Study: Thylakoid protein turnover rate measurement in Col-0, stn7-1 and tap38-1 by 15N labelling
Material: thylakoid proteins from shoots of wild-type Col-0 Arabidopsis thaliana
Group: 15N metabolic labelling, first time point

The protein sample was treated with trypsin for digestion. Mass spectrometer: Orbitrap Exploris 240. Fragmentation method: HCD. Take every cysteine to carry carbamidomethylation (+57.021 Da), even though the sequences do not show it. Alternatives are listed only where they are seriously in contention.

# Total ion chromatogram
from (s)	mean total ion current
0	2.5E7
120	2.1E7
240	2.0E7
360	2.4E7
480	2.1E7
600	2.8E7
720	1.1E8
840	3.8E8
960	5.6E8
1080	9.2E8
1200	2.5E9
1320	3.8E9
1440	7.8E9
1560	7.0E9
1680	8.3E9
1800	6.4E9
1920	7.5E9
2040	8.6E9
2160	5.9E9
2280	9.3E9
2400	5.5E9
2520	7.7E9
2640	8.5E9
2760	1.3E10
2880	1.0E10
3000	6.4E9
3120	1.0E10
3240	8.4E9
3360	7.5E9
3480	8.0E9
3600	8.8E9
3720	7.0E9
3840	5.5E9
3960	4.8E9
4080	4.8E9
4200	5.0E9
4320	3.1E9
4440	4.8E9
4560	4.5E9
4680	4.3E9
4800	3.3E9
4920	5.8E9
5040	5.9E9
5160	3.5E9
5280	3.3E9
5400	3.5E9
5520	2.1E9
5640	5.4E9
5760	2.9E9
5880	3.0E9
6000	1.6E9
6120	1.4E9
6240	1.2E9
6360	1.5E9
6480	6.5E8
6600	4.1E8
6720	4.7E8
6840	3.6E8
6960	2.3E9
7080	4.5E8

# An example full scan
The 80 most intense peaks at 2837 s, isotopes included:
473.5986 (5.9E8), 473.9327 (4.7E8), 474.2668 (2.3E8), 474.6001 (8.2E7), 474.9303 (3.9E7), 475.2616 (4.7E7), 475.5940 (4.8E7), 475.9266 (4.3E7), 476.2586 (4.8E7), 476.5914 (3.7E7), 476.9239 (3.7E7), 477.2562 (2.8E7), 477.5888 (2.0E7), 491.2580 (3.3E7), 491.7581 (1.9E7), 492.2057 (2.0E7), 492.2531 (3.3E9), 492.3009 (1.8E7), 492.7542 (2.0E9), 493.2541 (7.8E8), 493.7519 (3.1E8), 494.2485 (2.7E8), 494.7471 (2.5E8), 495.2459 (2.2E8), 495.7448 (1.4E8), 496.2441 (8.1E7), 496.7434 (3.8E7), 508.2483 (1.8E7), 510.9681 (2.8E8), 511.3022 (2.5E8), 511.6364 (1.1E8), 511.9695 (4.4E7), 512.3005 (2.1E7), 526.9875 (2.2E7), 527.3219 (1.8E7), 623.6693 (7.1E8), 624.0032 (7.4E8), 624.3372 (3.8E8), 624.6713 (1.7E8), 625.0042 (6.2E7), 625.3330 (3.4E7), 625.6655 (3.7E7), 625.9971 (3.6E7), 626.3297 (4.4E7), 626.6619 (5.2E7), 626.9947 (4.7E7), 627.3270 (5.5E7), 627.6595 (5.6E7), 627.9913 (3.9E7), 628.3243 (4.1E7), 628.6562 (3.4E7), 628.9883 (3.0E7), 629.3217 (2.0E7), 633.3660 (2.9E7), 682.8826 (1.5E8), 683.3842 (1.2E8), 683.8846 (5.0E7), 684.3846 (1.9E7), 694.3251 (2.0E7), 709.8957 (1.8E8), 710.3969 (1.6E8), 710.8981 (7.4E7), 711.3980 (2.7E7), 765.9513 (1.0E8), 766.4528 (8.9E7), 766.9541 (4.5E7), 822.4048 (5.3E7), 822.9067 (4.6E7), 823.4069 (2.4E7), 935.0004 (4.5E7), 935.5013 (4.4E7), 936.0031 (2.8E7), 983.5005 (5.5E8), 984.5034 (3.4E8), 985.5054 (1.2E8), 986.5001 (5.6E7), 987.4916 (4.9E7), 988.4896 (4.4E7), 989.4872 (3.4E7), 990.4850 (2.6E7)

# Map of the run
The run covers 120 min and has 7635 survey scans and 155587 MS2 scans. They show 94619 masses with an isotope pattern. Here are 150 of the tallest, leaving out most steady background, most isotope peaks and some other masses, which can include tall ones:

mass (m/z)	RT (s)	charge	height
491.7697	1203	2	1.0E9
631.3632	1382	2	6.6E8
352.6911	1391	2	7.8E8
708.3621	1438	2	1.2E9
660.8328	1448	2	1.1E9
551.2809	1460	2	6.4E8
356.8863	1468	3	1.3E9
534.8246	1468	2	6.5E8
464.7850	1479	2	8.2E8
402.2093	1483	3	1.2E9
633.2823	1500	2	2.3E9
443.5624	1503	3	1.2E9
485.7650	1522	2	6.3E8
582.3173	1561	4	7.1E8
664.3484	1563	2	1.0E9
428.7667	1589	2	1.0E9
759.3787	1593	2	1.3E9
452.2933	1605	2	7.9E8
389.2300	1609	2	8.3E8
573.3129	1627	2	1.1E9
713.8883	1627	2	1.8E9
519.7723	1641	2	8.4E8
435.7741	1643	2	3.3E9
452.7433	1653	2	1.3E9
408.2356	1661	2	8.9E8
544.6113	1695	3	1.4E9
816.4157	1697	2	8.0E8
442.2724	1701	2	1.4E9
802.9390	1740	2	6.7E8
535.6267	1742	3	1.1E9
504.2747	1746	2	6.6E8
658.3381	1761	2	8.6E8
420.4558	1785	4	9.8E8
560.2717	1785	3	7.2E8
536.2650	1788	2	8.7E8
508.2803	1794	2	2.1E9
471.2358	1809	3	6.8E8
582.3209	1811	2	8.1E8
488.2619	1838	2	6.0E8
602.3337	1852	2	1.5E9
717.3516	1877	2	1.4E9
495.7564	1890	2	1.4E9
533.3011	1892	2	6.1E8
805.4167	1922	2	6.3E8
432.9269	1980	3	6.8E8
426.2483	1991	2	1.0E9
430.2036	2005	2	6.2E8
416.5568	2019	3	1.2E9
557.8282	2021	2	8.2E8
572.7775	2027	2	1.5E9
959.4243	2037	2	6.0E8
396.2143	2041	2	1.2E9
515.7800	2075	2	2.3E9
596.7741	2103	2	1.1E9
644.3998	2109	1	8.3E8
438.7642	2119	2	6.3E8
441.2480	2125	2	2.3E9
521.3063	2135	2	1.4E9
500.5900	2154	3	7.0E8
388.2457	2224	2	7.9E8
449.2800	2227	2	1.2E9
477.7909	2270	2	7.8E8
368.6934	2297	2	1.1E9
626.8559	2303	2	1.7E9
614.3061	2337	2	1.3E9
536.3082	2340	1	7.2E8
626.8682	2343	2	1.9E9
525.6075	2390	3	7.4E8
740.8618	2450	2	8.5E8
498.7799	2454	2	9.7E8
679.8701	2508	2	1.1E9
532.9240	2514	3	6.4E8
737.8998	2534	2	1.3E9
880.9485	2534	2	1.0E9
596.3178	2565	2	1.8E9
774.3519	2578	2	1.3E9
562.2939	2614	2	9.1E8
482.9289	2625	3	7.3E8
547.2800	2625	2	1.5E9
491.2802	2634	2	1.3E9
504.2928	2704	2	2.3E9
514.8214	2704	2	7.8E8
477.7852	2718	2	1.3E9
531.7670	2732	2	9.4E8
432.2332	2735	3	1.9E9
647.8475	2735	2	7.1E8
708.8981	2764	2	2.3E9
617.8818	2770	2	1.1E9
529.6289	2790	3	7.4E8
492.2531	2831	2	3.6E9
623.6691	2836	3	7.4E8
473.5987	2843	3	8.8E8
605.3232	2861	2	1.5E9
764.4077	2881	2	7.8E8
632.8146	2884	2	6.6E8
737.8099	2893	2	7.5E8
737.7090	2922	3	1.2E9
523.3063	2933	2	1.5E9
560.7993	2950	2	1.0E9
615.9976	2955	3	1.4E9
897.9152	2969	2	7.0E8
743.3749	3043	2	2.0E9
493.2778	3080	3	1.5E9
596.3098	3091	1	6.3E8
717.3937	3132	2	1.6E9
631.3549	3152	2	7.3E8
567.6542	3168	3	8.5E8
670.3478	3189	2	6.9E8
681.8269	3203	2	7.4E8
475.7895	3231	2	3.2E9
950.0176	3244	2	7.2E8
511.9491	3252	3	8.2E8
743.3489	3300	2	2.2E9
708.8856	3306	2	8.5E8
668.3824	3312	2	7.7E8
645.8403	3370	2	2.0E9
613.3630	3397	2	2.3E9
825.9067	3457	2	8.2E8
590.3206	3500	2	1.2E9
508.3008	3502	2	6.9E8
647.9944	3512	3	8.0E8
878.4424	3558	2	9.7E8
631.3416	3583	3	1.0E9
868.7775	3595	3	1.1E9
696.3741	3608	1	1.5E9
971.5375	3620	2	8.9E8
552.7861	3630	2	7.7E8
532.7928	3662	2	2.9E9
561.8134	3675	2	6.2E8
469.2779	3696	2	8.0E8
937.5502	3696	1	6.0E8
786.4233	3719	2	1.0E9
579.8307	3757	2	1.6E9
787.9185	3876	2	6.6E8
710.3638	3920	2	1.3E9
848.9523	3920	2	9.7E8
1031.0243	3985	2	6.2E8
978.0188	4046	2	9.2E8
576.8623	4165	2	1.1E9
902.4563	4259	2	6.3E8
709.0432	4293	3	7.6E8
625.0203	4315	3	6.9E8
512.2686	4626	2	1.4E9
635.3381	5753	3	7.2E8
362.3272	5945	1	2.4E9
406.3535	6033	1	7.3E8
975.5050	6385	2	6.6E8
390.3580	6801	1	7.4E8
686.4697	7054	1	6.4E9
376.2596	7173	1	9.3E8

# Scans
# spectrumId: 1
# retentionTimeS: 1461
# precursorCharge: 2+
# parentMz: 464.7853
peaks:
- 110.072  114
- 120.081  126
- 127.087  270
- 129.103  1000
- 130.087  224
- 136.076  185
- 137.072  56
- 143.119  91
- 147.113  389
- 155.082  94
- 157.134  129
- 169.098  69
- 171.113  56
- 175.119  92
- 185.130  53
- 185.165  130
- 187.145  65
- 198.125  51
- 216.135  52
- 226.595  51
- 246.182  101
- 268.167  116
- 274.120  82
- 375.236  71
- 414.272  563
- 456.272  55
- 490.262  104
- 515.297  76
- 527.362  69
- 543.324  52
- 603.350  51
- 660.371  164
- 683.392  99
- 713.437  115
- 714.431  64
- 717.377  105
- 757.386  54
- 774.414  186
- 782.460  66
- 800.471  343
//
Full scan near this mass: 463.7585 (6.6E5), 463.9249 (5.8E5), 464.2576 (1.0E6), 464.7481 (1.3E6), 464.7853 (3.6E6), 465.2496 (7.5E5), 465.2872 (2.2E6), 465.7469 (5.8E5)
Identified fragments: y1-18 at 129.103 | y1-17 at 130.087 | y1 at 147.113 | b2-18 at 198.125 | b2 at 216.135 | y2 at 246.182 | PAV internal at 268.167 | y4 at 414.272 | parent-17^2 at 456.272 | b4 at 515.297 | y5 at 527.362 | b6 at 683.392 | y6 at 713.437 | b7 at 782.460 | y7 at 800.471
Proposed sequence: KSWIPAVK
Probability correct: 0.99
Another precursor seems to contribute: GPNGLDLSR, charge 2, m/z 464.75; its peaks: b2 at 155.082 | y1 at 175.119 | y3 at 375.236 | y4 at 490.262 | y5 at 603.350 | y6 at 660.371 | y7 at 774.414

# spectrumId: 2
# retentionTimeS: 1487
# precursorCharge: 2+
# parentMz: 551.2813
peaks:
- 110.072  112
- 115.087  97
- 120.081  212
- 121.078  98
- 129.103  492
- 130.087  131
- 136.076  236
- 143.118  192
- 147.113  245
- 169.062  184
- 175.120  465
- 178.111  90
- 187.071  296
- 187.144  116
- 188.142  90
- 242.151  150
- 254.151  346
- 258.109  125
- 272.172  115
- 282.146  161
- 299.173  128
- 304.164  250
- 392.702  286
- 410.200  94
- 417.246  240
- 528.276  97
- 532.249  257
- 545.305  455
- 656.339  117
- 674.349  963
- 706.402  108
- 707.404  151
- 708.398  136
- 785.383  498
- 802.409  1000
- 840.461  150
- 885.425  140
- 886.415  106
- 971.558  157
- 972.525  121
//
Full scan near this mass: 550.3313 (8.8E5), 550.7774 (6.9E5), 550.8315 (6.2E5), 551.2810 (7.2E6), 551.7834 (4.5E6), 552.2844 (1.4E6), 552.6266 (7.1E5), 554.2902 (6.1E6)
Identified fragments: b2-18 at 169.062 | y1 at 175.120 | b2 at 187.071 | IQ internal at 242.151 | QE internal at 258.109 | b3-18 at 282.146 | GIQ internal at 299.173 | y2 at 304.164 | y6-18^2 at 392.702 | b4-18 at 410.200 | y3 at 417.246 | y4-17 at 528.276 | y4 at 545.305 | y5-18 at 656.339 | y5 at 674.349 | y6-17 at 785.383 | y6 at 802.409 | y8 at 972.525
Proposed sequence: EGIQEQLER
Probability correct: 0.99

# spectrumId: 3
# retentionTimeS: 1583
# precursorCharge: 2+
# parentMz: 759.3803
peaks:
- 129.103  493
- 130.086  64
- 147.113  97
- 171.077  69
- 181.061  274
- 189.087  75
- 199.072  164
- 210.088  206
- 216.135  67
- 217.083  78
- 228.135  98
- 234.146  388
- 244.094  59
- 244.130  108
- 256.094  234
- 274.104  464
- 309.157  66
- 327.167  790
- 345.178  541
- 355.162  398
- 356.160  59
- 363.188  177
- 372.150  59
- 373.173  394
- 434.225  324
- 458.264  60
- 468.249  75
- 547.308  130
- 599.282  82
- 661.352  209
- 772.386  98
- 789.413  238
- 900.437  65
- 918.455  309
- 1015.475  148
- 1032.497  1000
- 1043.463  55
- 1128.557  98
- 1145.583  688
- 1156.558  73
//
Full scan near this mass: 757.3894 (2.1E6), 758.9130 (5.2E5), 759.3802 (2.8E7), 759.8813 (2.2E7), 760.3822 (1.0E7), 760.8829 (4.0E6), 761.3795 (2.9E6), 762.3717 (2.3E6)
Identified fragments: y1-18 at 129.103 | y1-17 at 130.086 | y1 at 147.113 | a2 at 189.087 | b2-18 at 199.072 | y2-18 at 216.135 | b2 at 217.083 | IN internal at 228.135 | y2 at 234.146 | NE internal at 244.094 | SGV internal at 244.130 | b3-18 at 256.094 | b3 at 274.104 | y3-18 at 345.178 | b4-18 at 355.162 | y3 at 363.188 | NEQ internal at 372.150 | b4 at 373.173 | y4 at 434.225 | b5-18 at 468.249 | y5 at 547.308 | y6 at 661.352 | y7-17 at 772.386 | y7 at 789.413 | y8-18 at 900.437 | y8 at 918.455 | y9-17 at 1015.475 | y9 at 1032.497 | y10-17 at 1128.557 | y10 at 1145.583
Proposed sequence: ESGVINEQNLAESK
Probability correct: 0.50
Other candidates: ESGVINEQNIAESK (confidence 0.50)
These differ only by I and L, which have the same mass.

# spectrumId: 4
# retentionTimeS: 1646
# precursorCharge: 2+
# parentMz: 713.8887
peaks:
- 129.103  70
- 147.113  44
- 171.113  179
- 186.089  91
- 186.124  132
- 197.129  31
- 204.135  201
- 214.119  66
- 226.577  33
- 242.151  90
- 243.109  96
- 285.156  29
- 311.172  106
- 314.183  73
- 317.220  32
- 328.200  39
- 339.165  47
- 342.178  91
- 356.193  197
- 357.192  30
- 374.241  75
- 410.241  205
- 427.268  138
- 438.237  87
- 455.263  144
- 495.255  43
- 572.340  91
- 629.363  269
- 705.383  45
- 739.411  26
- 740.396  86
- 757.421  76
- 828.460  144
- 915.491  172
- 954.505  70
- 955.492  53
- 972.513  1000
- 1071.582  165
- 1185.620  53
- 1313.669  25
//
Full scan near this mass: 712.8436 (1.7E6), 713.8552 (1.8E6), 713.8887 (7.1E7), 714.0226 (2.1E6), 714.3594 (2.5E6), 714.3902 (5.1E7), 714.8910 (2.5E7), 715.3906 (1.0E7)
Identified fragments: y1-18 at 129.103 | y1 at 147.113 | b2 at 171.113 | AN internal at 186.089 | y2-18 at 186.124 | y2 at 204.135 | NV internal at 214.119 | b3 at 242.151 | GAN internal at 243.109 | ANV internal at 285.156 | y3 at 317.220 | a4 at 328.200 | b4-17 at 339.165 | GANV internal at 342.178 | b4 at 356.193 | y4 at 374.241 | a5 at 427.268 | b5-17 at 438.237 | b5 at 455.263 | b6-17 at 495.255 | y6 at 572.340 | y7 at 629.363 | y8-18 at 739.411 | y8-17 at 740.396 | y8 at 757.421 | y9 at 828.460 | y10 at 915.491 | y11-18 at 954.505 | y11-17 at 955.492 | y11 at 972.513 | y12 at 1071.582 | y13 at 1185.620
Proposed sequence: LGANVGSAQGPTGLGK
Probability correct: 0.99

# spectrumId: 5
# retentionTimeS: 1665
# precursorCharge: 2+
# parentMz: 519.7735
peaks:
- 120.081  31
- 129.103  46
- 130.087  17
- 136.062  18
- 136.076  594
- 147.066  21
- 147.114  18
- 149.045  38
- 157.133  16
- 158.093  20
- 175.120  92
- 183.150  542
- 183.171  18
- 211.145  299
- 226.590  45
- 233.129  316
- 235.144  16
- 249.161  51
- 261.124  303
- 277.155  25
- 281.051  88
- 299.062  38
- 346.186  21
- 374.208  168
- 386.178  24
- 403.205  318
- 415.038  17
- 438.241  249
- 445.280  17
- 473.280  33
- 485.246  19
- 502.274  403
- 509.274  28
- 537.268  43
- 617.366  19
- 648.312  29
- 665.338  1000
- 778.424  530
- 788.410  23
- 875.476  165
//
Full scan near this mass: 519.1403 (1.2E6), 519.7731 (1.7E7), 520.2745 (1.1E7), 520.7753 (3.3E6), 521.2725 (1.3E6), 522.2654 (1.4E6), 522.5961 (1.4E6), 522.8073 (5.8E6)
Identified fragments: immonium Y at 136.076 | y1-17 at 158.093 | y1 at 175.120 | PI-28 internal at 183.150 | PI internal at 211.145 | a2 at 233.129 | IY-28 internal at 249.161 | b2 at 261.124 | IY internal at 277.155 | y3 at 346.186 | b3 at 374.208 | y4-17 at 386.178 | y4 at 403.205 | y8^2 at 438.241 | PIYV internal at 473.280 | y5-17 at 485.246 | y5 at 502.274 | a4 at 509.274 | b4 at 537.268 | y6-17 at 648.312 | y6 at 665.338 | y7 at 778.424 | y8 at 875.476
Proposed sequence: YPIYVGGNR
Probability correct: 0.99

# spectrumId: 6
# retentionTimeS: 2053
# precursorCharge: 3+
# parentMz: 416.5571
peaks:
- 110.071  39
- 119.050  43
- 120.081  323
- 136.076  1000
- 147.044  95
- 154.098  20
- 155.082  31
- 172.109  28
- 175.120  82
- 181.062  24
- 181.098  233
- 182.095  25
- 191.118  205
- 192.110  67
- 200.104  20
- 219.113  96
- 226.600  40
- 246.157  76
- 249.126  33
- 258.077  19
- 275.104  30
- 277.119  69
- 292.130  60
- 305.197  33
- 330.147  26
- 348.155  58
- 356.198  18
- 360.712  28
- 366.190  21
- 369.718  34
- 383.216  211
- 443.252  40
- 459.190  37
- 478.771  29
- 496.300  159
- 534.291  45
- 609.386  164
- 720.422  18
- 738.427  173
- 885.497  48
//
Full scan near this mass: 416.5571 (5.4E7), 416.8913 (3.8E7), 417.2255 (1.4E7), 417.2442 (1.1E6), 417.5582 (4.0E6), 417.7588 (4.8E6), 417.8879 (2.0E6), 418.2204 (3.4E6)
Identified fragments: immonium H at 110.071 | immonium F at 120.081 | immonium Y at 136.076 | QA-28 internal at 172.109 | y1 at 175.120 | AF-28 internal at 191.118 | y3^2 at 192.110 | QA internal at 200.104 | AF internal at 219.113 | y2 at 246.157 | FE-28 internal at 249.126 | b2-17 at 275.104 | FE internal at 277.119 | b2 at 292.130 | y5^2 at 305.197 | AFE-18 internal at 330.147 | AFE internal at 348.155 | y6-18^2 at 360.712 | y3-17 at 366.190 | y6^2 at 369.718 | y3 at 383.216 | y7^2 at 443.252 | y8^2 at 478.771 | y4 at 496.300 | y9-17^2 at 534.291 | y5 at 609.386 | y6-18 at 720.422 | y6 at 738.427 | y7 at 885.497
Proposed sequence: YQAFELIHAR
Probability correct: 0.99

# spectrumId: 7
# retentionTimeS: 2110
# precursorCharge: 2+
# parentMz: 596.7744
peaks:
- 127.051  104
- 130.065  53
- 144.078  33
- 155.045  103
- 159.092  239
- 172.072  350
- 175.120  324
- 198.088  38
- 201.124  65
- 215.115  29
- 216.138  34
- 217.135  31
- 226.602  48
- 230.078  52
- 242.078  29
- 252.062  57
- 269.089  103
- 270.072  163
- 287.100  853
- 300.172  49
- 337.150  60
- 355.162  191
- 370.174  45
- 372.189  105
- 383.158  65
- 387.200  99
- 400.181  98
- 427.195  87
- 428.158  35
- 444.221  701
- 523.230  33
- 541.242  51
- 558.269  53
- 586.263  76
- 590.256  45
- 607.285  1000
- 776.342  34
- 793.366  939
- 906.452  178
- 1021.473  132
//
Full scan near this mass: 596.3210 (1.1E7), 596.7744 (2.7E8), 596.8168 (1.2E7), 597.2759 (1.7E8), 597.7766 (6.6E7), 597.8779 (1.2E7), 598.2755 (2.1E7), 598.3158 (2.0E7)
Identified fragments: a2 at 144.078 | b2-17 at 155.045 | immonium W at 159.092 | b2 at 172.072 | y1 at 175.120 | ND internal at 230.078 | b3-18 at 269.089 | b3-17 at 270.072 | b3 at 287.100 | LW internal at 300.172 | y3-17 at 370.174 | a4 at 372.189 | b4-17 at 383.158 | y3 at 387.200 | b4 at 400.181 | y4-17 at 427.195 | y4 at 444.221 | a5 at 558.269 | b5 at 586.263 | y5-17 at 590.256 | y5 at 607.285 | y6-17 at 776.342 | y6 at 793.366 | y7 at 906.452 | y8 at 1021.473
Proposed sequence: GNDLWYGPDR
Probability correct: 0.99

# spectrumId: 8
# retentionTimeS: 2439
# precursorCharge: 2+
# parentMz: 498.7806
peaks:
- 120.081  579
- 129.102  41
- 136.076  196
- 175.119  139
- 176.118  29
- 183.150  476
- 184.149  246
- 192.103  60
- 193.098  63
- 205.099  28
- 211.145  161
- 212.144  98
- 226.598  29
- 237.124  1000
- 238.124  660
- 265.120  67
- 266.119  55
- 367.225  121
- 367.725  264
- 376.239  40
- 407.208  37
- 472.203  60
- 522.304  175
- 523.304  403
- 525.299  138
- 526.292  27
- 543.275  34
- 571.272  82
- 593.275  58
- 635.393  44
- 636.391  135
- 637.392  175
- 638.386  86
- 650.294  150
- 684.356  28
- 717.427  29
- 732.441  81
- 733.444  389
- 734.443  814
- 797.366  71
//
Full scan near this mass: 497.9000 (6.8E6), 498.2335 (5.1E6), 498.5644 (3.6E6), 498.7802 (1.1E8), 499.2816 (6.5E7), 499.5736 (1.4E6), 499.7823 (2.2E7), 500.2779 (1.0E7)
Identified fragments: immonium F at 120.081 | immonium Y at 136.076 | y1 at 175.119 | a2 at 237.124 | b2 at 265.120 | y4 at 522.304 | y5 at 635.393 | y6 at 732.441
Proposed sequence: TYPIFTVR
Probability correct: 0.99

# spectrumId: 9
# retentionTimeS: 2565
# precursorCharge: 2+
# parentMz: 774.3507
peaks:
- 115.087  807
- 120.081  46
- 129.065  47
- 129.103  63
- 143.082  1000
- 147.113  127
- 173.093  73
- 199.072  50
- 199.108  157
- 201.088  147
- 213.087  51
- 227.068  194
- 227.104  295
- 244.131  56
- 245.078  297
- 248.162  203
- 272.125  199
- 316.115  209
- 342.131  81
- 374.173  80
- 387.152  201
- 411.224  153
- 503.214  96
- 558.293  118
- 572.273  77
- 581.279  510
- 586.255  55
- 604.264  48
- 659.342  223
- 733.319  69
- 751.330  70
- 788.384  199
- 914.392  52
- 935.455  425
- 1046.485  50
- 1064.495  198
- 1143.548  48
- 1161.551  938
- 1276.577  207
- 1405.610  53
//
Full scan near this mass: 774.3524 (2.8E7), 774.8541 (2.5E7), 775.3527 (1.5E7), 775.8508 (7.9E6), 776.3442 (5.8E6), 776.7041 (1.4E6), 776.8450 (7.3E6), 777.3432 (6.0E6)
Identified fragments: a2 at 115.087 | immonium F at 120.081 | y1-18 at 129.103 | b2 at 143.082 | y1 at 147.113 | AE-28 internal at 173.093 | PE-28 internal at 199.108 | AE internal at 201.088 | DP internal at 213.087 | ED-18 internal at 227.068 | PE internal at 227.104 | a3 at 244.131 | ED internal at 245.078 | y2 at 248.162 | b3 at 272.125 | AED internal at 316.115 | EDP internal at 342.131 | PEF internal at 374.173 | b4 at 387.152 | y3 at 411.224 | PEFE internal at 503.214 | y4 at 558.293 | y9-18^2 at 572.273 | y9^2 at 581.279 | PEFET internal at 604.264 | y5 at 659.342 | PEFETF internal at 751.330 | y6 at 788.384 | y7 at 935.455 | y8-18 at 1046.485 | y8 at 1064.495 | y9-18 at 1143.548 | y9 at 1161.551 | y10 at 1276.577 | y11 at 1405.610
Proposed sequence: AAEDPEFETFYTK
Probability correct: 0.99

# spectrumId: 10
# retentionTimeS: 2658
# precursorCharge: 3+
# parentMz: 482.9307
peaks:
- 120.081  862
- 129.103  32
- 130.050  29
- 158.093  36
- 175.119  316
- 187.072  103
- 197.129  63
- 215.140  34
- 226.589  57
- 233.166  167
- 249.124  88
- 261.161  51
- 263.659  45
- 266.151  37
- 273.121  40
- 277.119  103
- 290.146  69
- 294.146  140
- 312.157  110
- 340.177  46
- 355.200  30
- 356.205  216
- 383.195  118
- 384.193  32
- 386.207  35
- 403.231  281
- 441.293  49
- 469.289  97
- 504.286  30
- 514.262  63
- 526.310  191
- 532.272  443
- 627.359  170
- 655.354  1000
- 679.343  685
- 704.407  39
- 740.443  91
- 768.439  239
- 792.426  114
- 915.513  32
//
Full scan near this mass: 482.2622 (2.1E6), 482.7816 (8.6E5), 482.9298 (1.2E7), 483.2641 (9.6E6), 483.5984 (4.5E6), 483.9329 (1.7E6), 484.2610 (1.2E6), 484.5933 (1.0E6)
Identified fragments: immonium F at 120.081 | y1-17 at 158.093 | y1 at 175.119 | GE internal at 187.072 | IF-28 internal at 233.166 | FE-28 internal at 249.124 | IF internal at 261.161 | b5^2 at 263.659 | y2-17 at 273.121 | FE internal at 277.119 | y2 at 290.146 | y5^2 at 340.177 | b3 at 356.205 | y3-17 at 386.207 | y3 at 403.231 | a4 at 441.293 | b4 at 469.289 | y4-18 at 514.262 | b5 at 526.310 | y4 at 532.272 | a6 at 627.359 | b6 at 655.354 | y5 at 679.343 | a7 at 740.443 | b7 at 768.439 | y6 at 792.426 | b8 at 915.513
Proposed sequence: RAQLGEIFELDR
Probability correct: 0.99

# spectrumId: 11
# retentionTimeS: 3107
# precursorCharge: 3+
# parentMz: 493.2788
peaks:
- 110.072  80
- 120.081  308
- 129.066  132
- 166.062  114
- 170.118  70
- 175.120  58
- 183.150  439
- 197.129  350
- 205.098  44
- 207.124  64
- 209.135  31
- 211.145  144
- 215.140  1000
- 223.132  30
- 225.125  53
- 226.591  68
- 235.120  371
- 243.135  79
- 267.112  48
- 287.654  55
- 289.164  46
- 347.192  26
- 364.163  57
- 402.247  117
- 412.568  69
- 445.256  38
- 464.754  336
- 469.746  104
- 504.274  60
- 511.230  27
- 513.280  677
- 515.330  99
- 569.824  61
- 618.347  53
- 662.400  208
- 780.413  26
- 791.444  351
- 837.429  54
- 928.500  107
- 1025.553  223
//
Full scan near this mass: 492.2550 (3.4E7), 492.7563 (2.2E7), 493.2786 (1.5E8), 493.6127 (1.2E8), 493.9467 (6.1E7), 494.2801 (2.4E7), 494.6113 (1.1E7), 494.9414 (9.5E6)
Identified fragments: immonium H at 110.072 | immonium F at 120.081 | y1 at 175.120 | IP-28 internal at 183.150 | PH-28 internal at 207.124 | IP internal at 211.145 | a2 at 215.140 | b2-18 at 225.125 | PH internal at 235.120 | b2 at 243.135 | HE internal at 267.112 | y2 at 289.164 | PHE internal at 364.163 | y3 at 402.247 | y10^3 at 412.568 | PLPH internal at 445.256 | y7^2 at 464.754 | y8-18^2 at 504.274 | PHEF internal at 511.230 | y8^2 at 513.280 | y4 at 515.330 | y9^2 at 569.824 | y10^2 at 618.347 | y5 at 662.400 | y6 at 791.444 | y7 at 928.500 | y8 at 1025.553
Proposed sequence: EIPLPHEFILNR
Probability correct: 0.99

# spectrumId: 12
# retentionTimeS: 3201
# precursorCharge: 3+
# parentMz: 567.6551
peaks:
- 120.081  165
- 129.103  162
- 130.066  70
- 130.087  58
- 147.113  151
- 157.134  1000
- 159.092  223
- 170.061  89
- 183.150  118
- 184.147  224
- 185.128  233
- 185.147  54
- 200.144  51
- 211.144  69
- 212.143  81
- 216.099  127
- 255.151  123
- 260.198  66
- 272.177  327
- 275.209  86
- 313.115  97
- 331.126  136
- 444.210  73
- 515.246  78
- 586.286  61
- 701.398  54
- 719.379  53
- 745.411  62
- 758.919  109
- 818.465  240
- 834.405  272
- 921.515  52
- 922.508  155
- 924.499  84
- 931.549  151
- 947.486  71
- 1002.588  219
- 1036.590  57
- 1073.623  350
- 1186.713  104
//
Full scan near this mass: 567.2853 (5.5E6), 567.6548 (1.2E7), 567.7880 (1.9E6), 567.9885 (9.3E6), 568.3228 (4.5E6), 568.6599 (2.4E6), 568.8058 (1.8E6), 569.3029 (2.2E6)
Identified fragments: y1-18 at 129.103 | y1-17 at 130.087 | y1 at 147.113 | a2 at 157.134 | b2 at 185.128 | SQ internal at 216.099 | y2 at 275.209 | DSQ-18 internal at 313.115 | DSQ internal at 331.126 | LDSQ internal at 444.210 | b5 at 515.246 | y13^2 at 701.398 | y14^2 at 758.919 | y7 at 818.465 | y8 at 931.549 | y9 at 1002.588 | y10 at 1073.623 | y11 at 1186.713
Proposed sequence: ALDSQIAALSEDIVKK
Probability correct: 0.99

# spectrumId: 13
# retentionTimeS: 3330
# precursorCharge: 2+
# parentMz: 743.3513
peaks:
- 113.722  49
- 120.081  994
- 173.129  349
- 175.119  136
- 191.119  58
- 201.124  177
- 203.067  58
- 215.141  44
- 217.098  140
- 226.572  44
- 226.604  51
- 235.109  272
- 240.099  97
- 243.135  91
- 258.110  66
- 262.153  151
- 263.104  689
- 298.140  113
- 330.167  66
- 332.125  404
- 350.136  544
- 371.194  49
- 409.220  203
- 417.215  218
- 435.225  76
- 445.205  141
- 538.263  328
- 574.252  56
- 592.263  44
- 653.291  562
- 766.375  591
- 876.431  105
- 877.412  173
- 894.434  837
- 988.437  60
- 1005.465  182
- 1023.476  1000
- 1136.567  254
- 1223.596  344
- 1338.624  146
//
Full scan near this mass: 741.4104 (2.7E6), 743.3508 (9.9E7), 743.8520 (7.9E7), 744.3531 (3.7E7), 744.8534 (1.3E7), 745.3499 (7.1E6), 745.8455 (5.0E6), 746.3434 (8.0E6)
Identified fragments: immonium F at 120.081 | SL-28 internal at 173.129 | y1 at 175.119 | SL internal at 201.124 | DS internal at 203.067 | LE-28 internal at 215.141 | a2 at 235.109 | EQ-18 internal at 240.099 | LE internal at 243.135 | EQ internal at 258.110 | y2 at 262.153 | b2 at 263.104 | SLE internal at 330.167 | b3-18 at 332.125 | b3 at 350.136 | LEQ internal at 371.194 | y3 at 409.220 | b4-18 at 445.205 | y4 at 538.263 | b5-18 at 574.252 | b5 at 592.263 | y5 at 653.291 | y6 at 766.375 | y7-18 at 876.431 | y7-17 at 877.412 | y7 at 894.434 | y8-18 at 1005.465 | y8 at 1023.476 | y9 at 1136.567 | y10 at 1223.596 | y11 at 1338.624
Proposed sequence: FDSLEQLDEFSR
Probability correct: 0.99

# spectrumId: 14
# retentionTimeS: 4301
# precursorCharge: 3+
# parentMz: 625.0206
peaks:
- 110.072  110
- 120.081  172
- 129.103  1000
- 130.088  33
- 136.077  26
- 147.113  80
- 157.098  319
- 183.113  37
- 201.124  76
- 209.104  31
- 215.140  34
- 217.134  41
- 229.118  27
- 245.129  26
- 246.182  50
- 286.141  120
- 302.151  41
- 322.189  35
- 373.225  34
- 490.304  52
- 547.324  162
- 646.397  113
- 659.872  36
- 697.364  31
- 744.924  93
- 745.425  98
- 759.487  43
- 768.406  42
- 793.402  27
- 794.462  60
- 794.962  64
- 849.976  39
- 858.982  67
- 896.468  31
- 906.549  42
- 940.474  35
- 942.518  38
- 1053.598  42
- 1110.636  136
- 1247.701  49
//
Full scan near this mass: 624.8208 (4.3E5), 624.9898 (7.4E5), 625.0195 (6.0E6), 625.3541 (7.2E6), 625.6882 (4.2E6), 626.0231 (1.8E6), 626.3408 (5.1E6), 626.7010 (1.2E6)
Identified fragments: immonium H at 110.072 | immonium F at 120.081 | a2 at 129.103 | y1-17 at 130.088 | y1 at 147.113 | b2 at 157.098 | VE-28 internal at 201.124 | AH internal at 209.104 | PF-28 internal at 217.134 | VE internal at 229.118 | PF internal at 245.129 | y2 at 246.182 | b3 at 286.141 | GPF internal at 302.151 | LAH internal at 322.189 | y4 at 490.304 | y5 at 547.324 | y6 at 646.397 | y12^2 at 659.872 | y14^2 at 744.924 | y14^2 isotope at 745.425 | y15^2 at 794.462 | y15^2 isotope at 794.962 | y16-18^2 at 849.976 | y16^2 at 858.982 | y8 at 906.549 | y10 at 1110.636 | y11 at 1247.701
Proposed sequence: GVEVGLAHGFFLVGPFVK
Probability correct: 0.99

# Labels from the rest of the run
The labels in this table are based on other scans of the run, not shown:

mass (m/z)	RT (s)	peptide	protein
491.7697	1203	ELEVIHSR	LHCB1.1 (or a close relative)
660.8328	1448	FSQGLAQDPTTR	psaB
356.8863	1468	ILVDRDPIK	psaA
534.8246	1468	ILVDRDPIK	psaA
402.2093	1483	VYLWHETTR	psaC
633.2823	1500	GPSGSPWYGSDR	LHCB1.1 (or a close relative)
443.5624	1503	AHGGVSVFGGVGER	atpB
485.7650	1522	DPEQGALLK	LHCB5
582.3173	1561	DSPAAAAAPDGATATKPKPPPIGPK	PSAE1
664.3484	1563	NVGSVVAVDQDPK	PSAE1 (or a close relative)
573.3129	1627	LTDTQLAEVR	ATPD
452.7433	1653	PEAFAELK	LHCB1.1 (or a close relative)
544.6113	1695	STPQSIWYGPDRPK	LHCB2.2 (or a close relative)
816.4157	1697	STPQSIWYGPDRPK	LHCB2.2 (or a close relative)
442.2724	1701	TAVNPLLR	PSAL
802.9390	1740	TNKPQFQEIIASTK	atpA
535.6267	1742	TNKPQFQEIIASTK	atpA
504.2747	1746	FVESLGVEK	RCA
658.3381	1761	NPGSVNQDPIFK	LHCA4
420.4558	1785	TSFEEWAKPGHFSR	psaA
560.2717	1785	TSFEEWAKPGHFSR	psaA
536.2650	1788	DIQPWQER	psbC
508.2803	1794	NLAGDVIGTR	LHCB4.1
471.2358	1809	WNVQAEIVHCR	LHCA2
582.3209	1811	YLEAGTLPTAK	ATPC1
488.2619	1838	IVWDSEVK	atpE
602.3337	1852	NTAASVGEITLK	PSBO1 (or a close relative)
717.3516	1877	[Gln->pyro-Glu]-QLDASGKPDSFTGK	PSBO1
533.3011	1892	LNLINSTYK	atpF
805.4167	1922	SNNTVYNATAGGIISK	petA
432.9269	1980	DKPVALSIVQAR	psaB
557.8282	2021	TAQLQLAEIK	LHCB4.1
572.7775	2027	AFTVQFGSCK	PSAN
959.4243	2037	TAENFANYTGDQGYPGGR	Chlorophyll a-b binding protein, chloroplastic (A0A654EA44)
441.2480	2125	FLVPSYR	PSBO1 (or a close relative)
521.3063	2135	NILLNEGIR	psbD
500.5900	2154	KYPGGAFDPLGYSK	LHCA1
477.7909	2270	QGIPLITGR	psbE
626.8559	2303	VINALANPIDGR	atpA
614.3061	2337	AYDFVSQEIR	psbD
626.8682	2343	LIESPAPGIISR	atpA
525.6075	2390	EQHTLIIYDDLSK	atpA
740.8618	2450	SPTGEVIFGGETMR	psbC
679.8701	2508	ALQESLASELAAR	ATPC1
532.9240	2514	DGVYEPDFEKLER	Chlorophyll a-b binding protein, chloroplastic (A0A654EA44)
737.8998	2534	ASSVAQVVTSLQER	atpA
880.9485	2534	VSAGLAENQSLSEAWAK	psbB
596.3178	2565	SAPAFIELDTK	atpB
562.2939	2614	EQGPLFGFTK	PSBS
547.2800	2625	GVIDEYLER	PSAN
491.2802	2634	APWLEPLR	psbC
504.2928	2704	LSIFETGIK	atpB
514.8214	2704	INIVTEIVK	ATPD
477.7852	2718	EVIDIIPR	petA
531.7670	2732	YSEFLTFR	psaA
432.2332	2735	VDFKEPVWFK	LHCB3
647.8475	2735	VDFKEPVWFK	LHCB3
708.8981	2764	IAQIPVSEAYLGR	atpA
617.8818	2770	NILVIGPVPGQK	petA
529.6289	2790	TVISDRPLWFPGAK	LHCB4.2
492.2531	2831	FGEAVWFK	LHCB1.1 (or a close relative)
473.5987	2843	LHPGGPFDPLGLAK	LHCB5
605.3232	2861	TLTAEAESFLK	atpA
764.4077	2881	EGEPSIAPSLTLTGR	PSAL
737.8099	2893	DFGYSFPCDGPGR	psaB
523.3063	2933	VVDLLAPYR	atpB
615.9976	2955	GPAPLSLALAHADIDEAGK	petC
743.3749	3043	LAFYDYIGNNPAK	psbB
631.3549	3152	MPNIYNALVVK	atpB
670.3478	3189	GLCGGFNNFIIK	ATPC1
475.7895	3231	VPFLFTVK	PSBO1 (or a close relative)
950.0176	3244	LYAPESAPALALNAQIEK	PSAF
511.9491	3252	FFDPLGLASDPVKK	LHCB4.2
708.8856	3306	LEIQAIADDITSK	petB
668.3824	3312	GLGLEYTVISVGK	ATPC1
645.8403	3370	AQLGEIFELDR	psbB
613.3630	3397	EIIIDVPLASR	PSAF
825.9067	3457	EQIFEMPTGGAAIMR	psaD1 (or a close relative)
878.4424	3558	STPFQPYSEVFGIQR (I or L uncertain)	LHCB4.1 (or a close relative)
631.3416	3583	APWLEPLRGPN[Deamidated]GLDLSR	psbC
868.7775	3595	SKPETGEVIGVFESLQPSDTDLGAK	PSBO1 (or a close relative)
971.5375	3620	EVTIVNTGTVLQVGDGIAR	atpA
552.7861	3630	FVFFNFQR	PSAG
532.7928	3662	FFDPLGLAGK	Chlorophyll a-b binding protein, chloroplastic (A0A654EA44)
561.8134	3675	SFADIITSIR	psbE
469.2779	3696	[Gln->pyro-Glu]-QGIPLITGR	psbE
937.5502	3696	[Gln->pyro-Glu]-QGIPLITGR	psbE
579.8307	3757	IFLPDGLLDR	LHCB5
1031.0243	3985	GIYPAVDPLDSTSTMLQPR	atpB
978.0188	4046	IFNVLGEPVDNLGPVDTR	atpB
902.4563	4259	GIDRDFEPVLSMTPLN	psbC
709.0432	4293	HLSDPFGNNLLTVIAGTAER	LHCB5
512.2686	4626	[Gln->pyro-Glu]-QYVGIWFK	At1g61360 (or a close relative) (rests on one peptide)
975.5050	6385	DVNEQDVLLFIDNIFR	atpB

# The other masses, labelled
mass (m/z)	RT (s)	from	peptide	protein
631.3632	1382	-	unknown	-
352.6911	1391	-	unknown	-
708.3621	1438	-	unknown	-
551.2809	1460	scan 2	EGIQEQLER	atpA
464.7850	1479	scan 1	KSWIPAVK	Chlorophyll a-b binding protein, chloroplastic (A0A654EA44)
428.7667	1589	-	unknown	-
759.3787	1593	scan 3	ESGVINEQNLAESK (I or L uncertain)	atpB
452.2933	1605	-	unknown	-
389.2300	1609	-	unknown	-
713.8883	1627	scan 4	LGANVGSAQGPTGLGK	psbC
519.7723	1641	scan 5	YPIYVGGNR	petA
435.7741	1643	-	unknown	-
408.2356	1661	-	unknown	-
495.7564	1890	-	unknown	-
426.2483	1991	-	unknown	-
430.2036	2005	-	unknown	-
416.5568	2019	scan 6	YQAFELIHAR	LHCB5
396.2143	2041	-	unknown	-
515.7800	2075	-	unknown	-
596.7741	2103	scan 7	GNDLWYGPDR	LHCB3
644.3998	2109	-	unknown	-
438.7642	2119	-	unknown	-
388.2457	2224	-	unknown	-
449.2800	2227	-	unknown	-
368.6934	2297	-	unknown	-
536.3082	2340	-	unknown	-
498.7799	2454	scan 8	TYPIFTVR	psbF
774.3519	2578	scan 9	AAEDPEFETFYTK	psbD
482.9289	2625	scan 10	RAQLGEIFELDR	psbB
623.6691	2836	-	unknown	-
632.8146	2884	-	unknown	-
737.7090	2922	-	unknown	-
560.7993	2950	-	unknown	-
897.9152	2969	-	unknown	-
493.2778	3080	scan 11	EIPLPHEFILNR	psaA
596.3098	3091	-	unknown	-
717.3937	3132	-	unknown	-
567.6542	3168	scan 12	ALDSQIAALSEDIVKK	PDE334
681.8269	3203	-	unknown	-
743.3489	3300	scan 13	FDSLEQLDEFSR	psbE
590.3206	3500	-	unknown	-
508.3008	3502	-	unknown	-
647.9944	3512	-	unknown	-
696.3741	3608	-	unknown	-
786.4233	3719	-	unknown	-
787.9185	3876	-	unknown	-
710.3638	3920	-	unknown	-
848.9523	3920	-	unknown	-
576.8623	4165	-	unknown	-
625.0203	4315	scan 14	GVEVGLAHGFFLVGPFVK	PSAL
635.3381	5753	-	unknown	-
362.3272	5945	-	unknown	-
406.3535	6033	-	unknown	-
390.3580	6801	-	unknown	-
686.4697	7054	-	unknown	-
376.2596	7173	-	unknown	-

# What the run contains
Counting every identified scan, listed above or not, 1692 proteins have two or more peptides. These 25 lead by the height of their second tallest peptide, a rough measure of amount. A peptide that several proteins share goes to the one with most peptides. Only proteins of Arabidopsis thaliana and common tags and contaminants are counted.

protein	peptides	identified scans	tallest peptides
Chlorophyll a-b binding protein 2, chloroplastic (LHCB1.1, P0CJ48)	94	952	3.6E9 2.3E9 1.9E9
Oxygen-evolving enhancer protein 1-1, chloroplastic (PSBO1, P23321)	46	233	3.2E9 2.3E9 1.5E9
ATP synthase subunit beta, chloroplastic (atpB, P19366)	119	1140	2.3E9 2.0E9 1.8E9
Photosystem II CP47 reaction center protein (psbB, P56777)	63	452	2.0E9 2.0E9 1.0E9
ATP synthase subunit alpha, chloroplastic (atpA, P56757)	72	617	2.3E9 1.9E9 1.7E9
Photosystem I reaction center subunit N, chloroplastic (PSAN, P49107)	18	80	1.5E9 1.5E9 5.8E8
Photosystem I P700 chlorophyll a apoprotein A1 (psaA, P56766)	76	297	1.5E9 1.3E9 9.8E8
Photosystem II CP43 reaction center protein (psbC, P56778)	44	286	1.8E9 1.3E9 1.0E9
Photosystem II D2 protein (psbD, P56761)	35	256	1.4E9 1.3E9 1.3E9
Chlorophyll a-b binding protein CP26, chloroplastic (LHCB5, Q9XF89)	72	501	1.6E9 1.2E9 8.8E8
Chlorophyll a-b binding protein 3, chloroplastic (LHCB3, Q9S7M0)	38	172	1.9E9 1.1E9 3.0E8
Cytochrome f (petA, P56771)	45	163	1.3E9 1.1E9 8.4E8
Chlorophyll a-b binding protein CP29.1, chloroplastic (LHCB4.1, Q07473)	47	342	2.1E9 9.7E8 8.2E8
Photosystem II 22 kDa protein, chloroplastic (PSBS, Q9XF91)	22	165	1.3E9 9.1E8 7.3E8
Chlorophyll a-b binding protein, chloroplastic (AN1_LOCUS1714, A0A654EA44)	34	286	2.9E9 8.2E8 6.4E8
ATP synthase gamma chain 1, chloroplastic (ATPC1, Q01908)	40	166	1.1E9 8.1E8 7.7E8
Cytochrome b559 subunit alpha (psbE, P56779)	5	81	2.2E9 8.0E8 6.2E8
ATP synthase subunit delta, chloroplastic (ATPD, Q9SSS9)	34	209	1.1E9 7.8E8 5.7E8
Photosystem I reaction center subunit XI, chloroplastic (PSAL, Q9SUI4)	23	86	1.4E9 7.8E8 6.9E8
Photosystem I P700 chlorophyll a apoprotein A2 (psaB, P56767)	71	287	1.1E9 7.5E8 6.8E8
Chlorophyll a-b binding protein CP29.2, chloroplastic (LHCB4.2, Q9XF88)	17	151	8.2E8 7.4E8 5.2E8
Photosystem I reaction center subunit III, chloroplastic (PSAF, Q9SHE8)	20	103	2.3E9 7.2E8 5.0E8
Photosystem I reaction center subunit IV A, chloroplastic (PSAE1, Q9S831)	25	56	1.0E9 7.1E8 3.5E8
Ribulose bisphosphate carboxylase/oxygenase activase, chloroplastic (RCA, P10896)	73	493	6.6E8 5.8E8 5.6E8
Photosystem I reaction center subunit II-1, chloroplastic (psaD1, Q9S7H1)	29	203	8.2E8 5.7E8 5.6E8